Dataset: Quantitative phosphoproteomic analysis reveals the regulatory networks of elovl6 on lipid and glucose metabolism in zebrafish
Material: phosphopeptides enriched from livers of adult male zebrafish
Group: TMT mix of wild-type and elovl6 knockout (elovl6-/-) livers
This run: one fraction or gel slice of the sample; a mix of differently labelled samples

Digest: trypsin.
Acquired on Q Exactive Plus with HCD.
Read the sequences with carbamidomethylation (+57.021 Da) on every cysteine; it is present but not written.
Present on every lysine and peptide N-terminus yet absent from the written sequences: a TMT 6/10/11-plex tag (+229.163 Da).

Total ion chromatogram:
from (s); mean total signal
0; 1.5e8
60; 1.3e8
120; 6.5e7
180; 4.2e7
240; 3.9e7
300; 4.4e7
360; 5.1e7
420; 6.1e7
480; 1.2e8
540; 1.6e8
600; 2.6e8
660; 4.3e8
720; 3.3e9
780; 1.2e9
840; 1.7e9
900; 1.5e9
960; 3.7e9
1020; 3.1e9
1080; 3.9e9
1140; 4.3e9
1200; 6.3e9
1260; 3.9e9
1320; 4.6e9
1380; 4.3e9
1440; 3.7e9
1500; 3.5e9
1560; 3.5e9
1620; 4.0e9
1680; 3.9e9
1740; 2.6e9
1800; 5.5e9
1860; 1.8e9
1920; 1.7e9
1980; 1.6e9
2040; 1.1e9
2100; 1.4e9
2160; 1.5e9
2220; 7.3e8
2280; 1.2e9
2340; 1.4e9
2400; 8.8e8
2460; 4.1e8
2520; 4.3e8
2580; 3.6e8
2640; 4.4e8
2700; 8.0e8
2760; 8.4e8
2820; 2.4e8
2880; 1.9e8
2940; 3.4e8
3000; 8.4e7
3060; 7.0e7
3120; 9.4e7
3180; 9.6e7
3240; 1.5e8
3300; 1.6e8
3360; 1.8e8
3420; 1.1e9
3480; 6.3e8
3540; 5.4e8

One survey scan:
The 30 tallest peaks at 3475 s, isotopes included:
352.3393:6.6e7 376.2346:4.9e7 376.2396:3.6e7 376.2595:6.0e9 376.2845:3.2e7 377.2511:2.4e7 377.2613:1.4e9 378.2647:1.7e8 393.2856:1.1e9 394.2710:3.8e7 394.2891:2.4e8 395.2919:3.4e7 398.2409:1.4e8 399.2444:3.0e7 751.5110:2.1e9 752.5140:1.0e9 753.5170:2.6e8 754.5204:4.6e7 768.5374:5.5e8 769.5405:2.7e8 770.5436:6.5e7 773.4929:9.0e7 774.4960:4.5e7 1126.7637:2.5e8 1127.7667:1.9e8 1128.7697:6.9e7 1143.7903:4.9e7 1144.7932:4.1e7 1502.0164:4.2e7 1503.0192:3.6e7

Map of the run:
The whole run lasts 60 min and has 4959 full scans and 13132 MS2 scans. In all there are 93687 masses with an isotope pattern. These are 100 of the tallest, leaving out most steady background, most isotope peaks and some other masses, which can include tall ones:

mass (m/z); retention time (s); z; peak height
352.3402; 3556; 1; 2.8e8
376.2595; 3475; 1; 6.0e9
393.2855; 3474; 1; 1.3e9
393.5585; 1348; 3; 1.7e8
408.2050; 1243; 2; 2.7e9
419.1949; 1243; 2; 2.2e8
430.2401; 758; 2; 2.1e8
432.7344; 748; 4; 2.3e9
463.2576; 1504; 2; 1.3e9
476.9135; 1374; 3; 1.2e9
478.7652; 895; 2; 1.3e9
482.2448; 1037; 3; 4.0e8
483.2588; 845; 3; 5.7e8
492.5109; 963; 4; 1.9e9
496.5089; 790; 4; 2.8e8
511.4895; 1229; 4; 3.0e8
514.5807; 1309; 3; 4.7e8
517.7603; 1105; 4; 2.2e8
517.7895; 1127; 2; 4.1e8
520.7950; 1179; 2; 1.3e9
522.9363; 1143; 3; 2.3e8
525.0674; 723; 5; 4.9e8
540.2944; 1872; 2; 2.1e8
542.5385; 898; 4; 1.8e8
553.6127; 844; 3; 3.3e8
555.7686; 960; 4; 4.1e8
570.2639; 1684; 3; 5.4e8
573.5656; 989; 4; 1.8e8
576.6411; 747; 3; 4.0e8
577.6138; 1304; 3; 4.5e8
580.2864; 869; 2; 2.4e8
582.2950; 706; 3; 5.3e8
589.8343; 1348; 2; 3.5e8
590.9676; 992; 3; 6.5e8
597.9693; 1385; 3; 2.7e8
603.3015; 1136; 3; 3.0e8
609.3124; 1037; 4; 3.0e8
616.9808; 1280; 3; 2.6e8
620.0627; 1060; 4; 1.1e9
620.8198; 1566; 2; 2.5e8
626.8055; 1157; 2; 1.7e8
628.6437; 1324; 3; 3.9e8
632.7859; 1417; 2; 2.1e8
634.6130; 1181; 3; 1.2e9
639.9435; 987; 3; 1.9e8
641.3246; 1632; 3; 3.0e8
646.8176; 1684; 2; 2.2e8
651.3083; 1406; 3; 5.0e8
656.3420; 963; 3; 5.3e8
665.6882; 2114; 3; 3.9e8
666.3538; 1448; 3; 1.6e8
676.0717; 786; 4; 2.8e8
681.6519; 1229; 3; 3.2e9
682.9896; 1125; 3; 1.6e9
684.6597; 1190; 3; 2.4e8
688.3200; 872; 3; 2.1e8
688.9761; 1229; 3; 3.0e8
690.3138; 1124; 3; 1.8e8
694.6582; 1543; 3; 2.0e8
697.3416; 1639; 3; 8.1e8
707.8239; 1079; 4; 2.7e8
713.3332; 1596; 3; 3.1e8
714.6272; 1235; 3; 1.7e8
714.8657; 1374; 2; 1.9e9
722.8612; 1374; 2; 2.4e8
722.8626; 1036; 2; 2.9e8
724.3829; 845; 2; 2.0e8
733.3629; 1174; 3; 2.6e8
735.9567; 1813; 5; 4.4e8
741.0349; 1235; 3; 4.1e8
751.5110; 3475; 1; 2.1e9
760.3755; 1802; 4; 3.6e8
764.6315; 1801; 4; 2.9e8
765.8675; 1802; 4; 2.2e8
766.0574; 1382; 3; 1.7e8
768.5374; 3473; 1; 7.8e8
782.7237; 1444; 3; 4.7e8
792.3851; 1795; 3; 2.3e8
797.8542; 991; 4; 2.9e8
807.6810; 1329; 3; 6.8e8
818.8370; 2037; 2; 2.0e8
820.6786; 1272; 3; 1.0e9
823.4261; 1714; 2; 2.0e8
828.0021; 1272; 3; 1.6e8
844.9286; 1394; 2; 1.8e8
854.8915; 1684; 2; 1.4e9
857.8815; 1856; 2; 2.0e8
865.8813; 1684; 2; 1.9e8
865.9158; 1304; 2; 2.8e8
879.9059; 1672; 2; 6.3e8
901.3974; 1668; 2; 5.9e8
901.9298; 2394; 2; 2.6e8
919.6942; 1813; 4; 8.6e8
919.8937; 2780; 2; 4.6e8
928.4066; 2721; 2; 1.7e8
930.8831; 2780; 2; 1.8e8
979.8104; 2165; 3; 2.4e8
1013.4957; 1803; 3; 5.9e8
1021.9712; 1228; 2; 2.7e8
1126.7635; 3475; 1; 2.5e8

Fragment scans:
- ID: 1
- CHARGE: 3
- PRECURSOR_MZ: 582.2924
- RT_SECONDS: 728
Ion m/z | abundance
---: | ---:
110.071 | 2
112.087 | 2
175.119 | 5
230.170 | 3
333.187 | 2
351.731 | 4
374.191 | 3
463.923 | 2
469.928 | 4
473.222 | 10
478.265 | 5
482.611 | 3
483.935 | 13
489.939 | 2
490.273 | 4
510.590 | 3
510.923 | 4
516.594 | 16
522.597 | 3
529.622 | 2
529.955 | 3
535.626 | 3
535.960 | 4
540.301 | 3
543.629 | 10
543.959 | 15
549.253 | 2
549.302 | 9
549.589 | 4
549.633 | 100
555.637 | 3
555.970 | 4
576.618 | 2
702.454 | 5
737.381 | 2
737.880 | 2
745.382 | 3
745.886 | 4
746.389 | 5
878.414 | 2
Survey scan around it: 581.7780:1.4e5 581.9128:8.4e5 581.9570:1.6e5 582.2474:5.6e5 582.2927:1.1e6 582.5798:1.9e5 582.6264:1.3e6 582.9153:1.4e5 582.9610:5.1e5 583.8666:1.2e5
Hits:
- KDS[Phospho]EREEASR 90%
Source protein: Ankyrin-3 isoform X15 (ank3b, A0AC58GWZ0)
Interpreted peaks: immonium R-NH3 at 112.09, y(1) at 175.12, intact tag at 230.17, y(3) at 333.19, b(2)²⁺ at 351.73, y(6)²⁺ at 374.19, y(8)-H3PO4²⁺ at 473.22, prec-H3PO4³⁺ at 549.63, prec-NH3³⁺ at 576.62, b(2) at 702.45

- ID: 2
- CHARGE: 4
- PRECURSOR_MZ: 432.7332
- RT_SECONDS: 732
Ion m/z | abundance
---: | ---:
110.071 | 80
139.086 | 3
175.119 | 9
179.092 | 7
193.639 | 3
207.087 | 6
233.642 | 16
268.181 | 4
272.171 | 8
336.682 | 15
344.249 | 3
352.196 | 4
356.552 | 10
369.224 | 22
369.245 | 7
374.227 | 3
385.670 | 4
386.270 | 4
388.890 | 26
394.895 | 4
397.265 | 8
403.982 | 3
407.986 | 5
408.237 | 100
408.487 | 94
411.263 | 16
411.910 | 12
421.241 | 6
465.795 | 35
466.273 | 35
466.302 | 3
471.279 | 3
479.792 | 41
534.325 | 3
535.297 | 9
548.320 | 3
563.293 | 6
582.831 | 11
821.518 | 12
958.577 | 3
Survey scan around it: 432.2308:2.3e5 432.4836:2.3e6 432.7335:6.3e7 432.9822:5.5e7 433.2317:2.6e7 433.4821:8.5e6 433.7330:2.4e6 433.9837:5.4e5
Hits:
- RPPLQHHS[Phospho]PPPR 99%
Source protein: Serine/arginine-rich splicing factor 9 (srsf9, F1QVC6)
Interpreted peaks: immonium H at 110.07, y(1) at 175.12, b(1)²⁺ at 193.64, y(4)²⁺ at 233.64, y(2) at 272.17, y(6)-H3PO4²⁺ at 336.68, y(3)-NH3 at 352.20, y(3) at 369.22, y(6)²⁺ at 385.67, b(1) at 386.27, prec-H3PO4⁴⁺ at 408.24, prec-H3PO4⁴⁺ 13C at 408.49, b(5)²⁺ at 411.26, y(4) at 466.27, b(6)-NH3²⁺ at 471.28, b(6)²⁺ at 479.79, y(5)-H3PO4 at 535.30, b(7)²⁺ at 548.32, b(8)-H3PO4²⁺ at 582.83, b(5) at 821.52, b(6) at 958.58

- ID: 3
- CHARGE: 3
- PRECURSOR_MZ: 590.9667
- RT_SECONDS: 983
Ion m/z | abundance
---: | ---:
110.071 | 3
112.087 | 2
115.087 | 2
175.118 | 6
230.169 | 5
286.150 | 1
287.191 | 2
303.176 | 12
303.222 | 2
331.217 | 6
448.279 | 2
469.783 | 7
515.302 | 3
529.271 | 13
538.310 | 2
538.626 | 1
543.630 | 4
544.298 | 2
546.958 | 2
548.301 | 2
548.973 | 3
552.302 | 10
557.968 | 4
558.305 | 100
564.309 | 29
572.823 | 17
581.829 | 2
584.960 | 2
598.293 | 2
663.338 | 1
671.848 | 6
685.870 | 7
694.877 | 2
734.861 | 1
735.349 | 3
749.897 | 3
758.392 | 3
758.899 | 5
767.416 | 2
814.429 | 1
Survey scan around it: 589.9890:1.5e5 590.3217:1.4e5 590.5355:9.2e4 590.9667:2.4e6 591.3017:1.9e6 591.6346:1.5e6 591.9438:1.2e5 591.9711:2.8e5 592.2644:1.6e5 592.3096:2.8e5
Hits:
- TPSPLGRHS[Phospho]PEQR 99%
Source protein: Protein scribble homolog (scrib, Q4H4B6)
Interpreted peaks: immonium H at 110.07, immonium R-NH3 at 112.09, y(1) at 175.12, intact tag at 230.17, y(2)-NH3 at 286.15, y(2) at 303.18, a(1) at 303.22, b(1) at 331.22, b(7)²⁺ at 469.78, b(3) at 515.30, y(4) at 529.27, b(8)²⁺ at 538.31, prec-H3PO4³⁺ at 558.31, b(9)-H3PO4²⁺ at 572.82, prec-H2O³⁺ at 584.96, y(5)-H3PO4 at 598.29, y(12)-H3PO4²⁺ at 671.85, b(11)-H3PO4²⁺ at 685.87, b(11)²⁺ at 734.86, y(6)-H3PO4 at 735.35, b(12)-H3PO4²⁺ at 749.90

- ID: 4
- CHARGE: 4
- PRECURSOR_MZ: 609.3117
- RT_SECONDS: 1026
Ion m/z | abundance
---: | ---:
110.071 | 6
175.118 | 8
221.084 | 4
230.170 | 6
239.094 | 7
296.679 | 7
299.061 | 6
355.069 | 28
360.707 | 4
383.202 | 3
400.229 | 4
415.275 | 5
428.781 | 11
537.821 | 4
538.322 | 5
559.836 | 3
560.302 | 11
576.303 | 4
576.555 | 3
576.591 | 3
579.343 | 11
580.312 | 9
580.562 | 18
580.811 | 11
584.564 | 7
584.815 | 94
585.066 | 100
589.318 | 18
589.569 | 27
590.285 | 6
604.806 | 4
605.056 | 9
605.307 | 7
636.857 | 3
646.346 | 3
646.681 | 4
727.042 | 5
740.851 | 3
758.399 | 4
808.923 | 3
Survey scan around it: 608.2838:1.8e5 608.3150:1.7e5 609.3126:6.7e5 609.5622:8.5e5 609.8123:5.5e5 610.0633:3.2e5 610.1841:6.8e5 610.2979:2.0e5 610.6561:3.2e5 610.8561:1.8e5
Hits:
- RHS[Phospho]QTNEDVSDKVPQR 99%
Source protein: lysophospholipase (pnpla7b, A0A8N7T7U6)
Interpreted peaks: immonium H at 110.07, y(1) at 175.12, intact tag at 230.17, b(3)-H3PO4²⁺ at 296.68, b(4)-H3PO4²⁺ at 360.71, y(3)-NH3 at 383.20, y(3) at 400.23, y(5)²⁺ at 428.78, y(8)²⁺ at 579.34, prec-H3PO4⁴⁺ at 584.82, prec-H3PO4⁴⁺ 13C at 585.07, b(8)-H3PO4²⁺ at 590.29, prec-H2O⁴⁺ at 604.81, prec-NH3⁴⁺ at 605.06, prec-NH3⁴⁺ 13C at 605.31, y(9)²⁺ at 636.86, b(11)-H3PO4²⁺ at 740.85, y(11)²⁺ at 758.40, y(12)²⁺ at 808.92

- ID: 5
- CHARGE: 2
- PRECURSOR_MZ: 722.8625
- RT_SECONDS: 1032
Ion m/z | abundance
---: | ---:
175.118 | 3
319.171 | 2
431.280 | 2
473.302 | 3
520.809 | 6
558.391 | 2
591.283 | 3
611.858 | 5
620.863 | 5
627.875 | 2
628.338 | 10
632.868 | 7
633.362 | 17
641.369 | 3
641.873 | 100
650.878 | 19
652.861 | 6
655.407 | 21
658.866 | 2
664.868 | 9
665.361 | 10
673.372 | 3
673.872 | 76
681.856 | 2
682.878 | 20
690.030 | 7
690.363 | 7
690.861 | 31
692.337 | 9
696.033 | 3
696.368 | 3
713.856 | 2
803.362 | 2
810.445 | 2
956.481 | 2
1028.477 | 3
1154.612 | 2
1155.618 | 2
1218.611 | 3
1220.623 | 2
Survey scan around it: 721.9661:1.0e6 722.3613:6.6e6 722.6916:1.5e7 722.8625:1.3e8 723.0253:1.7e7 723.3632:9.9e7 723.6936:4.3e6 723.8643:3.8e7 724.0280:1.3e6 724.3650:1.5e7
Hits:
- SRLS[Phospho]PVSM[Oxidation]SR 85%
- something unlisted 15%
Source protein: RNA-binding motif protein 4.3 (rbm4.3, Q6NXC1)
Interpreted peaks: y(1) at 175.12, b(2) at 473.30, a(3) at 558.39, y(6)-CH4SO at 628.34, b(4)-H3PO4 at 655.41, prec-H3PO4²⁺ at 673.87, prec-CH4SO²⁺ at 690.86, y(6) at 692.34, prec-H2O²⁺ at 713.86

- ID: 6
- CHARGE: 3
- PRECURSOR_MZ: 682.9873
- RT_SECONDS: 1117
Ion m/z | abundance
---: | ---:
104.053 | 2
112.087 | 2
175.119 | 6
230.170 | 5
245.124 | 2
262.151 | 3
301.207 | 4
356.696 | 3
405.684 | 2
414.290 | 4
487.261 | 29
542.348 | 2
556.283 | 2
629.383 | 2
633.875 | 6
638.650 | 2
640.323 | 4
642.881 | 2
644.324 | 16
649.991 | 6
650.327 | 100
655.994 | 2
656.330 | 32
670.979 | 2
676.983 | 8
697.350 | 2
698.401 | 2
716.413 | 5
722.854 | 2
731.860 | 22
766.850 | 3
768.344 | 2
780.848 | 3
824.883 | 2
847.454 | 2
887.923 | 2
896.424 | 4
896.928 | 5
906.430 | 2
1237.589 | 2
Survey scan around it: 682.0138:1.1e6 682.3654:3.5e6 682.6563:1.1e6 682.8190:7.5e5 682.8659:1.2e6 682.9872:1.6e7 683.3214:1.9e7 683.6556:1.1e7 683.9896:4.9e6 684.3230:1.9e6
Hits:
- AIQSSMSSSERS[Phospho]PGASR 99%
Source protein: Spectrin beta chain (sptbn2, A0AB32TRJ9)
Interpreted peaks: immonium M at 104.05, immonium R-NH3 at 112.09, y(1) at 175.12, intact tag at 230.17, y(2)-NH3 at 245.12, y(2) at 262.15, b(1) at 301.21, y(7)-H3PO4²⁺ at 356.70, y(7)²⁺ at 405.68, b(2) at 414.29, y(5) at 487.26, b(3) at 542.35, y(6)-H3PO4 at 556.28, b(4) at 629.38, prec-H3PO4³⁺ at 650.33, prec-H2O³⁺ at 676.98, b(11)²⁺ at 697.35, b(5)-H2O at 698.40, b(5) at 716.41, b(12)-H3PO4²⁺ at 731.86, y(15)-H3PO4²⁺ at 768.34, b(12)²⁺ at 780.85, y(16)-H3PO4²⁺ at 824.88, b(6) at 847.45, b(10) at 1237.59

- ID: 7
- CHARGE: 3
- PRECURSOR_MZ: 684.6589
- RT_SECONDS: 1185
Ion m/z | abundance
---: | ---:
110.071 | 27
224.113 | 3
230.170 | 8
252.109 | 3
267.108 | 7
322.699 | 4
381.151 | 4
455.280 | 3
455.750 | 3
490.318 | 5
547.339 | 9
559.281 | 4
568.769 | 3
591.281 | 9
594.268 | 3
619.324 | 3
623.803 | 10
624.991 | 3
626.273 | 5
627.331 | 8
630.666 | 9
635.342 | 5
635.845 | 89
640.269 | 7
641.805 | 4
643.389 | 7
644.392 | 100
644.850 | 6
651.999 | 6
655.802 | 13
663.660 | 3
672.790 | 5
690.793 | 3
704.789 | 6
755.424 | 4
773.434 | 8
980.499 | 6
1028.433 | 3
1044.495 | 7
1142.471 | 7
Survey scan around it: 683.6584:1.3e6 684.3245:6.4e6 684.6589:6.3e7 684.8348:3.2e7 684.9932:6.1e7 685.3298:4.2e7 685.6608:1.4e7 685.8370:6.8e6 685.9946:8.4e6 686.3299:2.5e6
Hits:
- VGS[Phospho]M[Oxidation]DNVNHEPGGGK 99%
Source protein: Uncharacterized protein isoform X1 (LOC100001114, A0AC58ISR3)
Interpreted peaks: immonium H at 110.07, int(NH-CO) at 224.11, intact tag at 230.17, int(NH) at 252.11, int(HE) at 267.11, y(5)²⁺ at 322.70, int(NHE) at 381.15, b(3)-H3PO4 at 455.28, y(7)²⁺ at 455.75, y(3) at 490.32, y(4) at 547.34, b(9)-H3PO4²⁺ at 591.28, y(10)²⁺ at 619.32, b(9)²⁺ at 640.27, y(5) at 644.39, prec-H3PO4³⁺ at 652.00, b(10)-H3PO4²⁺ at 655.80, b(10)²⁺ at 704.79, y(6)-H2O at 755.42, y(6) at 773.43, b(7) at 1028.43, b(8)-H3PO4 at 1044.50, b(8) at 1142.47

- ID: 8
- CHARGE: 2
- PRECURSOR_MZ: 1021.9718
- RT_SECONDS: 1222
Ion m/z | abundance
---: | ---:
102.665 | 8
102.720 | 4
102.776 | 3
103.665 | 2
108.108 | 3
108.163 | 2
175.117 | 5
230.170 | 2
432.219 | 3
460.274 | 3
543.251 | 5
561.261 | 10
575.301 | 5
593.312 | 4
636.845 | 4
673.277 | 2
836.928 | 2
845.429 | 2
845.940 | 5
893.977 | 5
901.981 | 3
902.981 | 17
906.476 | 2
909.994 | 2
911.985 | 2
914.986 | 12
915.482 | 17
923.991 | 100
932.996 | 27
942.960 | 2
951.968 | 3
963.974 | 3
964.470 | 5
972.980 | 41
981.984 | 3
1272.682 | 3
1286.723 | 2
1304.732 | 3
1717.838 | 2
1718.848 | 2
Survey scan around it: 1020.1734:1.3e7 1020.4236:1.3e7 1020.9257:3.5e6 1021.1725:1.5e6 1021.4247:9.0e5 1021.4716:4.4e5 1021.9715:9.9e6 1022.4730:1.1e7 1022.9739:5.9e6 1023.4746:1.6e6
Hits:
- FT[Phospho]DT[Phospho]RKDEQER 99%
Source protein: Elongation factor 2b (eef2b, Q6P3J5)
Interpreted peaks: y(1) at 175.12, intact tag at 230.17, y(3) at 432.22, b(2)-H3PO4 at 460.27, y(4)-H2O at 543.25, y(4) at 561.26, b(3)-H3PO4 at 575.30, y(8)-H3PO4²⁺ at 636.85, b(3) at 673.28, prec-H3PO4²⁺ at 972.98, y(8)-H3PO4 at 1272.68

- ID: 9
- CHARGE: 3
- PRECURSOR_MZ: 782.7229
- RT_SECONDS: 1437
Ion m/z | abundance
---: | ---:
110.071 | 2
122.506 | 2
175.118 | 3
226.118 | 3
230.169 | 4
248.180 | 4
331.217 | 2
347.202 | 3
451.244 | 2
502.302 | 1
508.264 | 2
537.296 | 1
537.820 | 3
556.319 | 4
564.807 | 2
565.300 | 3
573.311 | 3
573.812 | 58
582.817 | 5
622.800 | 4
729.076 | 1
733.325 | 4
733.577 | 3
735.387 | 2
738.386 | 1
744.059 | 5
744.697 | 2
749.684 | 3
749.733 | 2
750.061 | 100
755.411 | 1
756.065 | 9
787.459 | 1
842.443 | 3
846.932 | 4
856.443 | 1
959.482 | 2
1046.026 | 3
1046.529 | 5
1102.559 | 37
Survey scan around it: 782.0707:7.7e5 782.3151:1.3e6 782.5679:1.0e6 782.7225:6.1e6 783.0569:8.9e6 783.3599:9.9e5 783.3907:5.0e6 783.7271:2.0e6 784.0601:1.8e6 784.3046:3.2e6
Hits:
- THS[Phospho]RPQLDPYSAQPQVGR 98%
Source protein: Catenin delta-1 isoform X3 (ctnnd1, A0AC58JST6)
Interpreted peaks: immonium H at 110.07, y(1) at 175.12, int(PQ) at 226.12, intact tag at 230.17, b(1) at 331.22, b(4)-H3PO4²⁺ at 347.20, b(3)-H3PO4 at 537.30, y(5) at 556.32, b(8)-H3PO4²⁺ at 573.81, b(8)²⁺ at 622.80, y(7)-NH3 at 738.39, prec-H3PO4³⁺ at 750.06, y(7) at 755.41, y(8) at 842.44, b(13)-H3PO4²⁺ at 846.93, y(15)²⁺ at 856.44, b(15)-H3PO4²⁺ at 959.48, y(10) at 1102.56

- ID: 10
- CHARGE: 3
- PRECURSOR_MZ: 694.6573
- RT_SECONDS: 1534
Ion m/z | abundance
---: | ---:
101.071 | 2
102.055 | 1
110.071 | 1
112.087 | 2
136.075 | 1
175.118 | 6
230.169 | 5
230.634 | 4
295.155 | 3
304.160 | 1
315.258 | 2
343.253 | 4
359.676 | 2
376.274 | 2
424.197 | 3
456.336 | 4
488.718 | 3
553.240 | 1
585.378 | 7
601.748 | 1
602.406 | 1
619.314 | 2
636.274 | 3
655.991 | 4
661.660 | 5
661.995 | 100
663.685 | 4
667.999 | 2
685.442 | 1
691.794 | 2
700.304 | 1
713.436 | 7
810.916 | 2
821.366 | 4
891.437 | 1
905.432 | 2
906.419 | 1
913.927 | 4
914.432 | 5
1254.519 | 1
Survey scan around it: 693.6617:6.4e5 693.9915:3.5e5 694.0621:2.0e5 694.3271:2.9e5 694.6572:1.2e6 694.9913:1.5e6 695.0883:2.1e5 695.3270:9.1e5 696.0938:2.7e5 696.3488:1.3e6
Hits:
- ILEQPS[Phospho]EEEEERER 99%
Source protein: Serrate RNA effector molecule homolog (srrt, Q66I22)
Interpreted peaks: immonium Q at 101.07, immonium E at 102.06, immonium R-NH3 at 112.09, y(1) at 175.12, intact tag at 230.17, y(3)²⁺ at 230.63, y(4)²⁺ at 295.16, y(2) at 304.16, a(1) at 315.26, b(1) at 343.25, y(5)²⁺ at 359.68, y(6)²⁺ at 424.20, b(2) at 456.34, y(7)²⁺ at 488.72, y(8)²⁺ at 553.24, b(3) at 585.38, y(10)-H3PO4²⁺ at 636.27, prec-H3PO4³⁺ at 662.00, a(4) at 685.44, y(11)-H3PO4²⁺ at 700.30, b(4) at 713.44, y(13)-H3PO4²⁺ at 821.37, b(13)-H3PO4²⁺ at 905.43

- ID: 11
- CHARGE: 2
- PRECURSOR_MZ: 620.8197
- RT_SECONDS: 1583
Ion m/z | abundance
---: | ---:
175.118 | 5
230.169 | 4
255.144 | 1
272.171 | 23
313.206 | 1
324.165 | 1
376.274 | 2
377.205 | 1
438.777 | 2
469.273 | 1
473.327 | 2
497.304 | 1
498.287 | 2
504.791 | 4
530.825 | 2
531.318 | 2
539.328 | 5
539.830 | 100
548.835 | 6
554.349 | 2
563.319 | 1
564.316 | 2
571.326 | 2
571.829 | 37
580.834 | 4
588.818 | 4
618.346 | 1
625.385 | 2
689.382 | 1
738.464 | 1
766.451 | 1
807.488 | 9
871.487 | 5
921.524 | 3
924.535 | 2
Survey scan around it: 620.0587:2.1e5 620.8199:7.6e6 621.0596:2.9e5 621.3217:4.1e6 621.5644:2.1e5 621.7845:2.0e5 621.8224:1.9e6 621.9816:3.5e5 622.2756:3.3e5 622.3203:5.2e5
Hits:
- M[Oxidation]LQAIS[Phospho]PR 99%
Source protein: choline-phosphate cytidylyltransferase (pcyt1aa, A0A8M9Q8R8)
Interpreted peaks: y(1) at 175.12, intact tag at 230.17, y(2)-NH3 at 255.14, y(2) at 272.17, b(1) at 377.21, b(3)-CH4SO at 554.35, prec-H3PO4²⁺ at 571.83, prec-CH4SO²⁺ at 588.82, b(3) at 618.35, b(4)-CH4SO at 625.39, b(4) at 689.38, b(5)-CH4SO at 738.46, y(7)-H3PO4 at 766.45, b(6)-H3PO4 at 871.49

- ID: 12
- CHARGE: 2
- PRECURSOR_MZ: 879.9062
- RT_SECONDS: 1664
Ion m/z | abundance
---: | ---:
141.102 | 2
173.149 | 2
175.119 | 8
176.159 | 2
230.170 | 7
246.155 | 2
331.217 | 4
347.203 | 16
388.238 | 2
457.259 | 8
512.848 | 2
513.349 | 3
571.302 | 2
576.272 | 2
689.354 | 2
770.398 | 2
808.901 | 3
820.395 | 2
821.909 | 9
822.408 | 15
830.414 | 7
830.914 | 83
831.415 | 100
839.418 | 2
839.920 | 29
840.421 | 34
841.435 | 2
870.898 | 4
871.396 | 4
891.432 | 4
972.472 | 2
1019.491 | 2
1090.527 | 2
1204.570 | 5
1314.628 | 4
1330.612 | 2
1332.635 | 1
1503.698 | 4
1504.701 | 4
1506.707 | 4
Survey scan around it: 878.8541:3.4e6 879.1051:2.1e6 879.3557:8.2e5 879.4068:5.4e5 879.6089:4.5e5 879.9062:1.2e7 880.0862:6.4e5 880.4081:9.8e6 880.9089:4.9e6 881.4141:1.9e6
Hits:
- TGS[Phospho]NAQAMLNDTAR 99%
Source protein: Phospholemman isoform X1 (fxyd3, A0AC58HGF2)
Interpreted peaks: y(1) at 175.12, intact tag at 230.17, y(2) at 246.16, b(1) at 331.22, y(3) at 347.20, b(2) at 388.24, b(3)-H3PO4 at 457.26, b(4)-H3PO4 at 571.30, y(5) at 576.27, y(6) at 689.35, b(6)-H3PO4 at 770.40, y(7) at 820.40, prec-H3PO4²⁺ at 830.91, prec-H3PO4²⁺ 13C at 831.42, b(7)-H3PO4 at 841.44, prec-H2O²⁺ at 870.90, prec-NH3²⁺ at 871.40, y(8) at 891.43, b(8)-H3PO4 at 972.47, y(9) at 1019.49, y(10) at 1090.53, y(11) at 1204.57, b(11)-H3PO4 at 1314.63, y(13)-H3PO4 at 1330.61

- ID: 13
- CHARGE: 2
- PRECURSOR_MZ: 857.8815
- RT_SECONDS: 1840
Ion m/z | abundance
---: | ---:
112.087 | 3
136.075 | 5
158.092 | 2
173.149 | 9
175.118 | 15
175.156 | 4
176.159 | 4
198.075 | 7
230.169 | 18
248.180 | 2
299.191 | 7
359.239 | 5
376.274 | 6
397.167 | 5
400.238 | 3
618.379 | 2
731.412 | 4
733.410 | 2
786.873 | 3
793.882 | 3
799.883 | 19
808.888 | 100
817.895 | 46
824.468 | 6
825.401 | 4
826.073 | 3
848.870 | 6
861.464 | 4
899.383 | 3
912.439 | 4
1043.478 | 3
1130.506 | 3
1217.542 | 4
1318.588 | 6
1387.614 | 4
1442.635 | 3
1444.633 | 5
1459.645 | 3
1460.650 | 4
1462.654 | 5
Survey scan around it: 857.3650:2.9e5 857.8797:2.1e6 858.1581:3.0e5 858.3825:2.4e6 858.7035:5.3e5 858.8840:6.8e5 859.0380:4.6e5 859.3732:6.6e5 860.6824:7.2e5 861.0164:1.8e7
Hits:
- S[Phospho]TSSMSSYSELAR 99%
Source protein: Protein-serine/threonine kinase (bckdk, B0R159)
Interpreted peaks: immonium R-NH3 at 112.09, immonium Y at 136.08, y(1)-NH3 at 158.09, y(1) at 175.12, intact tag at 230.17, y(3) at 359.24, b(1) at 397.17, b(2)-H3PO4 at 400.24, prec-H3PO4²⁺ at 808.89, y(7) at 825.40, prec-H2O²⁺ at 848.87, y(8) at 912.44, y(9) at 1043.48, y(10) at 1130.51, y(11) at 1217.54, y(12) at 1318.59

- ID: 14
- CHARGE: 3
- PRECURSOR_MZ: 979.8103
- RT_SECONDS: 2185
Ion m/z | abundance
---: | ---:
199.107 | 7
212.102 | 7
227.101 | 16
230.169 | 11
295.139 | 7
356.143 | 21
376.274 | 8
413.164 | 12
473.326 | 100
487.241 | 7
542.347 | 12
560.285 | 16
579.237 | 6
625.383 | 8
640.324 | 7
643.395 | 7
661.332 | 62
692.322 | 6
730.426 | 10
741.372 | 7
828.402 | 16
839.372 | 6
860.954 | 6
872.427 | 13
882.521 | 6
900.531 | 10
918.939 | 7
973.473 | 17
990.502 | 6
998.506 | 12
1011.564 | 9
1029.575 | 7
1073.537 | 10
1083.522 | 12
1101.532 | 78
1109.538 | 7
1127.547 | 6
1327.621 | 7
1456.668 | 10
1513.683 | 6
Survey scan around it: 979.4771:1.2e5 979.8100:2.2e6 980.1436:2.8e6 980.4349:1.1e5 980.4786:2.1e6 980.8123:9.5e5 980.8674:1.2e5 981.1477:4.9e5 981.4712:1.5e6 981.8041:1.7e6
Hits:
- NSETPNTQPEEGPSIEGLSTS[Phospho]PK 99%
Source protein: ADP-ribosylation factor GTPase-activating protein 2 (arfgap2, A0A8M2B5S0)
Interpreted peaks: int(TP) at 199.11, int(PN) at 212.10, int(PE) at 227.10, intact tag at 230.17, int(PEE) at 356.14, y(1) at 376.27, int(PEEG) at 413.16, y(2) at 473.33, y(3)-H3PO4 at 542.35, b(3) at 560.29, y(3) at 640.32, y(4)-H3PO4 at 643.40, b(4) at 661.33, y(5)-H3PO4 at 730.43, y(4) at 741.37, y(5) at 828.40, b(6) at 872.43, y(7)-H3PO4 at 900.53, y(15)²⁺ at 918.94, b(7) at 973.47, y(7) at 998.51, y(8)-H3PO4 at 1029.58, a(8) at 1073.54, b(8)-H2O at 1083.52, b(8) at 1101.53, y(8)-H2O at 1109.54, y(8) at 1127.55, b(10) at 1327.62, b(11) at 1456.67, b(12) at 1513.68

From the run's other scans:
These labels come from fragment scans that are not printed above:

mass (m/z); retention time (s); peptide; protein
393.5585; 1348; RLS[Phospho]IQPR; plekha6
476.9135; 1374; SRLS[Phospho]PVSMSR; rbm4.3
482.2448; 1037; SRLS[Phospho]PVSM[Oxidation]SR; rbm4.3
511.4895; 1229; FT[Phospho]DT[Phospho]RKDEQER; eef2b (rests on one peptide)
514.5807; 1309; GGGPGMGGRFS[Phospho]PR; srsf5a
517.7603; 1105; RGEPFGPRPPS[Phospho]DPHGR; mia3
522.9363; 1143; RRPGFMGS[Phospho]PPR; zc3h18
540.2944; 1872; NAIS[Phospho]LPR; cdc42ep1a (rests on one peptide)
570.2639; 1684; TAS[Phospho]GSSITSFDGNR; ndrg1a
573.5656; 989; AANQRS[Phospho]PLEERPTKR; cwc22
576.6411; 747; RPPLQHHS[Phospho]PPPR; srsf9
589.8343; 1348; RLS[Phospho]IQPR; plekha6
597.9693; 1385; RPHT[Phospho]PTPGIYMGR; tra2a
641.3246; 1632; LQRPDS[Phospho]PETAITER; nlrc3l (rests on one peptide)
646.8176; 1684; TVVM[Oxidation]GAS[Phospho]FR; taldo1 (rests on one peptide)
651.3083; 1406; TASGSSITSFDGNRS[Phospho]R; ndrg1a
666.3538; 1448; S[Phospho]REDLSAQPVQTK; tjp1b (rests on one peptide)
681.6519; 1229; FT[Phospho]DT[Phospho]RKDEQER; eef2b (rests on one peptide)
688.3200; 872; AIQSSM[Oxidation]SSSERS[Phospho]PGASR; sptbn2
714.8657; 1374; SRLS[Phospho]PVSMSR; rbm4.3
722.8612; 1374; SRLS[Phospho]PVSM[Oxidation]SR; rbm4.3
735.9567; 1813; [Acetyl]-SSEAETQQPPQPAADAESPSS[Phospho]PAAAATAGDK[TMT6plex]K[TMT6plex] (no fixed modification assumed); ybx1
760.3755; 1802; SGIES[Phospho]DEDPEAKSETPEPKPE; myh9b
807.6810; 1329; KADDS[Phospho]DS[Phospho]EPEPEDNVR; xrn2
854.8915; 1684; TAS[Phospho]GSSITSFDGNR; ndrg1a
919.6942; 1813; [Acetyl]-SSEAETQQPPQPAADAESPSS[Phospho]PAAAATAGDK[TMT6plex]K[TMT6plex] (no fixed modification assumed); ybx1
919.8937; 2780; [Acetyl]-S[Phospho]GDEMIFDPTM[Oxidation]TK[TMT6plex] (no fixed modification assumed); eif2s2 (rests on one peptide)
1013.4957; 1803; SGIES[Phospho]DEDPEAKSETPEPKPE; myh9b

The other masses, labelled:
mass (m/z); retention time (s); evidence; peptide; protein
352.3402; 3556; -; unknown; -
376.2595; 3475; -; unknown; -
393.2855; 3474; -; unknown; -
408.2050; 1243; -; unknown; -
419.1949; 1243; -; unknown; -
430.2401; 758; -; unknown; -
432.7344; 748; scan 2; RPPLQHHS[Phospho]PPPR; srsf9
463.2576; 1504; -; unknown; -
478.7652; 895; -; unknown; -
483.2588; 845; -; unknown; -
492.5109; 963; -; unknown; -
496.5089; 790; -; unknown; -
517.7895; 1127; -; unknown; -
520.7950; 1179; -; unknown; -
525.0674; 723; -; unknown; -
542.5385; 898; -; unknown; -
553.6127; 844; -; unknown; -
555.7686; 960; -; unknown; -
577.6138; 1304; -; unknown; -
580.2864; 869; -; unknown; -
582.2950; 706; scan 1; KDS[Phospho]EREEASR; ank3b
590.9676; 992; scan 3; TPSPLGRHS[Phospho]PEQR; scrib
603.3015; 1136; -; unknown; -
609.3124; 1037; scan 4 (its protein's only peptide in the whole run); RHS[Phospho]QTNEDVSDKVPQR; pnpla7b (rests on one peptide)
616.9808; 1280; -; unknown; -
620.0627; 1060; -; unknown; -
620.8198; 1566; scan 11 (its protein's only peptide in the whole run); M[Oxidation]LQAIS[Phospho]PR; pcyt1aa (rests on one peptide)
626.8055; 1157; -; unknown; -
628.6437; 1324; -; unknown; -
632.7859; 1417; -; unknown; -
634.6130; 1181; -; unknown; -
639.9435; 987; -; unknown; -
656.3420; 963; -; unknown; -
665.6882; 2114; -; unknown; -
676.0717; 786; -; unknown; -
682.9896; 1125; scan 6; AIQSSMSSSERS[Phospho]PGASR; sptbn2
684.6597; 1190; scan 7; VGS[Phospho]M[Oxidation]DNVNHEPGGGK; Uncharacterized protein isoform X1 (A0AC58ISR3)
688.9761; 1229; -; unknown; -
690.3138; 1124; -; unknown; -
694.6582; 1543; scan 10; ILEQPS[Phospho]EEEEERER; srrt
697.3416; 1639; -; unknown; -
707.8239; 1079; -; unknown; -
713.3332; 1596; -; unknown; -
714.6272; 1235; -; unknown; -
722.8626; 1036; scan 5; SRLS[Phospho]PVSM[Oxidation]SR; rbm4.3
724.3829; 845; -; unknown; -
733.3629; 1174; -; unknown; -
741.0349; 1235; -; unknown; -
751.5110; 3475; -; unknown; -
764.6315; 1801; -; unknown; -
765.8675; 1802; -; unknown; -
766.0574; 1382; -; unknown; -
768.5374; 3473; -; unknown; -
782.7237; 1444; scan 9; THS[Phospho]RPQLDPYSAQPQVGR; ctnnd1
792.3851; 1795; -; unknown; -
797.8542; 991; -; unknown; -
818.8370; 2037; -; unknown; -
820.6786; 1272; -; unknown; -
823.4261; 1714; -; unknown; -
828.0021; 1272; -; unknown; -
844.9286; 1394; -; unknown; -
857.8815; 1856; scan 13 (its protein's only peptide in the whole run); S[Phospho]TSSMSSYSELAR; bckdk (rests on one peptide)
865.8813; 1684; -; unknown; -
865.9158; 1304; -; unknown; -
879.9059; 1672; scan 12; TGS[Phospho]NAQAMLNDTAR; fxyd3
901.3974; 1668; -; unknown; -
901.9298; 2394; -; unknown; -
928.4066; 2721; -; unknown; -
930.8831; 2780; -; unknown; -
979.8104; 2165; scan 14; NSETPNTQPEEGPSIEGLSTS[Phospho]PK; arfgap2
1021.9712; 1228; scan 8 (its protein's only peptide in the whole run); FT[Phospho]DT[Phospho]RKDEQER; eef2b (rests on one peptide)
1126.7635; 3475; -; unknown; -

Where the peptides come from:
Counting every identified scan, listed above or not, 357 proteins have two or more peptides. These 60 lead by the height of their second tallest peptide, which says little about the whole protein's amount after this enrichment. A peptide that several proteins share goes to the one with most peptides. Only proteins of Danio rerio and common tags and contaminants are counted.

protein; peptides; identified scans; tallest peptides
Protein NDRG1a isoform X1 (ndrg1a, A0AC58HZ95); 3; 23; 1.4e9 5.0e8 0
Zinc finger CCCH domain-containing protein 18 (zc3h18, Q1LUE5); 8; 11; 2.3e8 1.2e8 1.2e7
5'-3' exoribonuclease (xrn2, A0A0R4ISJ3); 2; 4; 6.8e8 1.2e8
Protein scribble homolog (scrib, Q4H4B6); 12; 22; 6.5e8 9.2e7 2.3e7
Protein IWS1 homolog isoform X1 (iws1, A0A8M1RRH3); 16; 22; 1.0e8 8.1e7 4.6e7
La-related protein 1 isoform X1 (larp1, A0A8M9P457); 4; 9; 1.1e8 7.7e7 1.9e6
Catenin delta-1 isoform X3 (ctnnd1, A0AC58JST6); 9; 20; 4.7e8 7.4e7 3.7e7
Pre-mRNA-splicing factor CWC22 homolog (cwc22, Q08C72); 4; 8; 1.8e8 7.4e7 2.8e7
Serrate RNA effector molecule homolog (srrt, Q66I22); 4; 12; 2.0e8 5.7e7 2.0e7
Transformer-2 protein homolog alpha (tra2a, Q7T2A0); 5; 8; 2.7e8 5.7e7 2.8e6
Pleckstrin homology domain-containing family A member 6 isoform X1 (plekha6, A0AC58GSS8); 6; 9; 3.5e8 5.0e7 1.1e7
Somatostatin receptor type 2 (sstr2a, E7FDL0); 2; 7; 5.7e7 4.7e7
Smad nuclear-interacting protein (snip1, Q4V8W8); 2; 6; 9.3e7 4.4e7
Phospholipid-transporting ATPase (atp8b5b, A0A0G2LAJ5); 3; 5; 4.4e7 4.3e7 0
Eukaryotic elongation factor 2 kinase (eef2k, E7F318); 2; 11; 6.1e7 3.7e7
Si:dkey-67c22.2 (sona, A0A8N7UZ56); 2; 7; 1.2e8 3.6e7
Ankyrin-3 isoform X15 (ank3b, A0AC58GWZ0); 5; 7; 5.3e8 2.9e7 0
Uncharacterized protein crybg1a isoform X1 (crybg1a, A0ACD6B641); 2; 4; 7.2e7 2.7e7
Serine/arginine repetitive matrix protein 1 (srrm1, Q6PEG8); 13; 25; 3.6e7 2.5e7 1.7e7
A disintegrin and metalloproteinase domain 17a (adam17a, Q6PFU9); 3; 4; 2.6e7 2.5e7 9.6e5
cAMP-dependent protein kinase type I-alpha regulatory subunit (prkar1ab, Q567D1); 2; 16; 9.4e7 2.4e7
Coxsackievirus and adenovirus receptor homolog (cxadr, Q90Y50); 3; 4; 3.1e7 2.3e7 2.2e6
Enhancer of mRNA-decapping protein 4 (edc4, Q1LUT1); 4; 7; 2.3e7 2.0e7 0
Caskin-2 isoform X1 (LOC100334642, A0AC58J4A0); 2; 3; 4.8e7 1.9e7
Protein ITPRID2 isoform X1 (itprid2, A0AC58GHL7); 7; 11; 5.6e7 1.8e7 1.4e7
Fructose-bisphosphate aldolase B (aldob, Q8JH71); 9; 11; 1.7e7 1.7e7 1.0e7
Specifically androgen-regulated gene protein (LOC101883471, A0A8M2B998); 3; 6; 1.2e8 1.7e7 2.4e6
Spectrin beta chain (sptbn2, A0AB32TRJ9); 4; 21; 1.6e9 1.6e7 2.0e6
Serine/arginine repetitive matrix protein 2 isoform X1 (srrm2, A0A8M9PZ27); 11; 14; 5.2e7 1.6e7 9.8e6
Nuclear receptor corepressor 1 isoform X1 (ncor1, A0A8M3B2M9); 8; 12; 7.5e7 1.6e7 3.3e6
SNW domain-containing protein 1 (snw1, Q6DRP3); 2; 3; 1.9e7 1.6e7
Dynein light intermediate chain (dync1li2, F1RB89); 2; 3; 2.5e7 1.6e7
RNA-binding motif protein 4.3 (rbm4.3, Q6NXC1); 2; 32; 1.2e9 1.4e7
Desmoplakin-A (dspa, A0A8M2BID5); 5; 14; 2.0e7 1.4e7 5.5e6
Intersectin-1 (itsn1, A0A8M2BIP7); 5; 11; 3.8e7 1.4e7 6.7e5
Capping protein, Arp2/3 and myosin-I linker protein 2 isoform X1 (carmil2, A0AC58HU45); 4; 6; 1.5e7 1.4e7 0
Zinc finger CCCH domain-containing protein 11A (zc3h11a, A0ACD6B699); 3; 5; 4.7e7 1.4e7 0
40S ribosomal protein S27 (rps27.1, Q4VBV2); 3; 4; 1.8e7 1.4e7 5.4e6
Synergin gamma isoform X1 (synrg, A0AC58HC52); 2; 3; 1.9e7 1.4e7
dual-specificity kinase (tesk2, A2VCY1); 2; 2; 1.5e7 1.4e7
Lysine-specific demethylase (kdm3b, A0A8M2BKX2); 3; 5; 1.2e8 1.2e7 0
MAP/microtubule affinity-regulating kinase 3 (mark2b, A0A8M3BAY8); 3; 4; 1.3e7 1.2e7 0
Cordon-bleu protein-like 1b (cobll1b, A0A8M6Z2T6); 5; 12; 1.2e8 1.1e7 6.0e6
Uncharacterized protein isoform X1 (wu:fb93h01, A0A8M2B9X5); 3; 6; 1.5e8 1.1e7 0
DNA topoisomerase I (top1b, A0A8M1RL46); 2; 2; 2.0e7 1.1e7
AT-rich interactive domain-containing protein 1A (arid1ab, A0A8M9PSC1); 6; 9; 1.7e7 1.0e7 3.4e6
Mitogen-activated protein kinase kinase kinase 7 (map3k7, A0A8M3AT57); 6; 8; 1.9e7 1.0e7 1.7e6
ADP-ribosylation factor GTPase-activating protein 2 (arfgap2, A0A8M2B5S0); 3; 7; 2.4e8 1.0e7 2.6e6
ATP-binding cassette sub-family F member 1 (abcf1, A0A8M9PN87); 4; 4; 1.4e7 1.0e7 5.0e6
Apoptosis inhibitor 5 (api5, R4GDP5); 2; 4; 3.0e7 1.0e7
Uncharacterized protein sorbs2a isoform X1 (sorbs2a, A0AC58JH84); 3; 3; 7.6e7 9.8e6 0
PDS5 cohesin-associated factor B (pds5b, A0A0R4IP12); 2; 9; 2.7e7 9.3e6
M-phase phosphoprotein 8 (mphosph8, B0S768); 4; 7; 1.1e7 9.2e6 5.0e6
La ribonucleoprotein 6, translational regulator a (larp6a, Q6PHD4); 3; 4; 1.3e7 9.1e6 0
AT-rich interactive domain-containing protein 1A isoform X1 (arid1aa, A0A8M9PDQ2); 4; 9; 4.9e7 8.9e6 0
Tight junction protein 3 (tjp3, A0A8M2BHQ8); 3; 7; 1.3e7 8.8e6 0
Zinc finger CCCH domain-containing protein 13 isoform X1 (zc3h13, A0AC58J6R4); 8; 16; 1.7e7 8.7e6 7.0e6
Phospholemman isoform X1 (fxyd3, A0AC58HGF2); 2; 7; 6.3e8 8.6e6
Serine/arginine-rich splicing factor 5 (srsf5a, Q6TGT9); 2; 6; 4.7e8 8.5e6
Eukaryotic translation initiation factor 4B (eif4bb, F1Q8G3); 5; 6; 3.2e7 8.4e6 2.4e6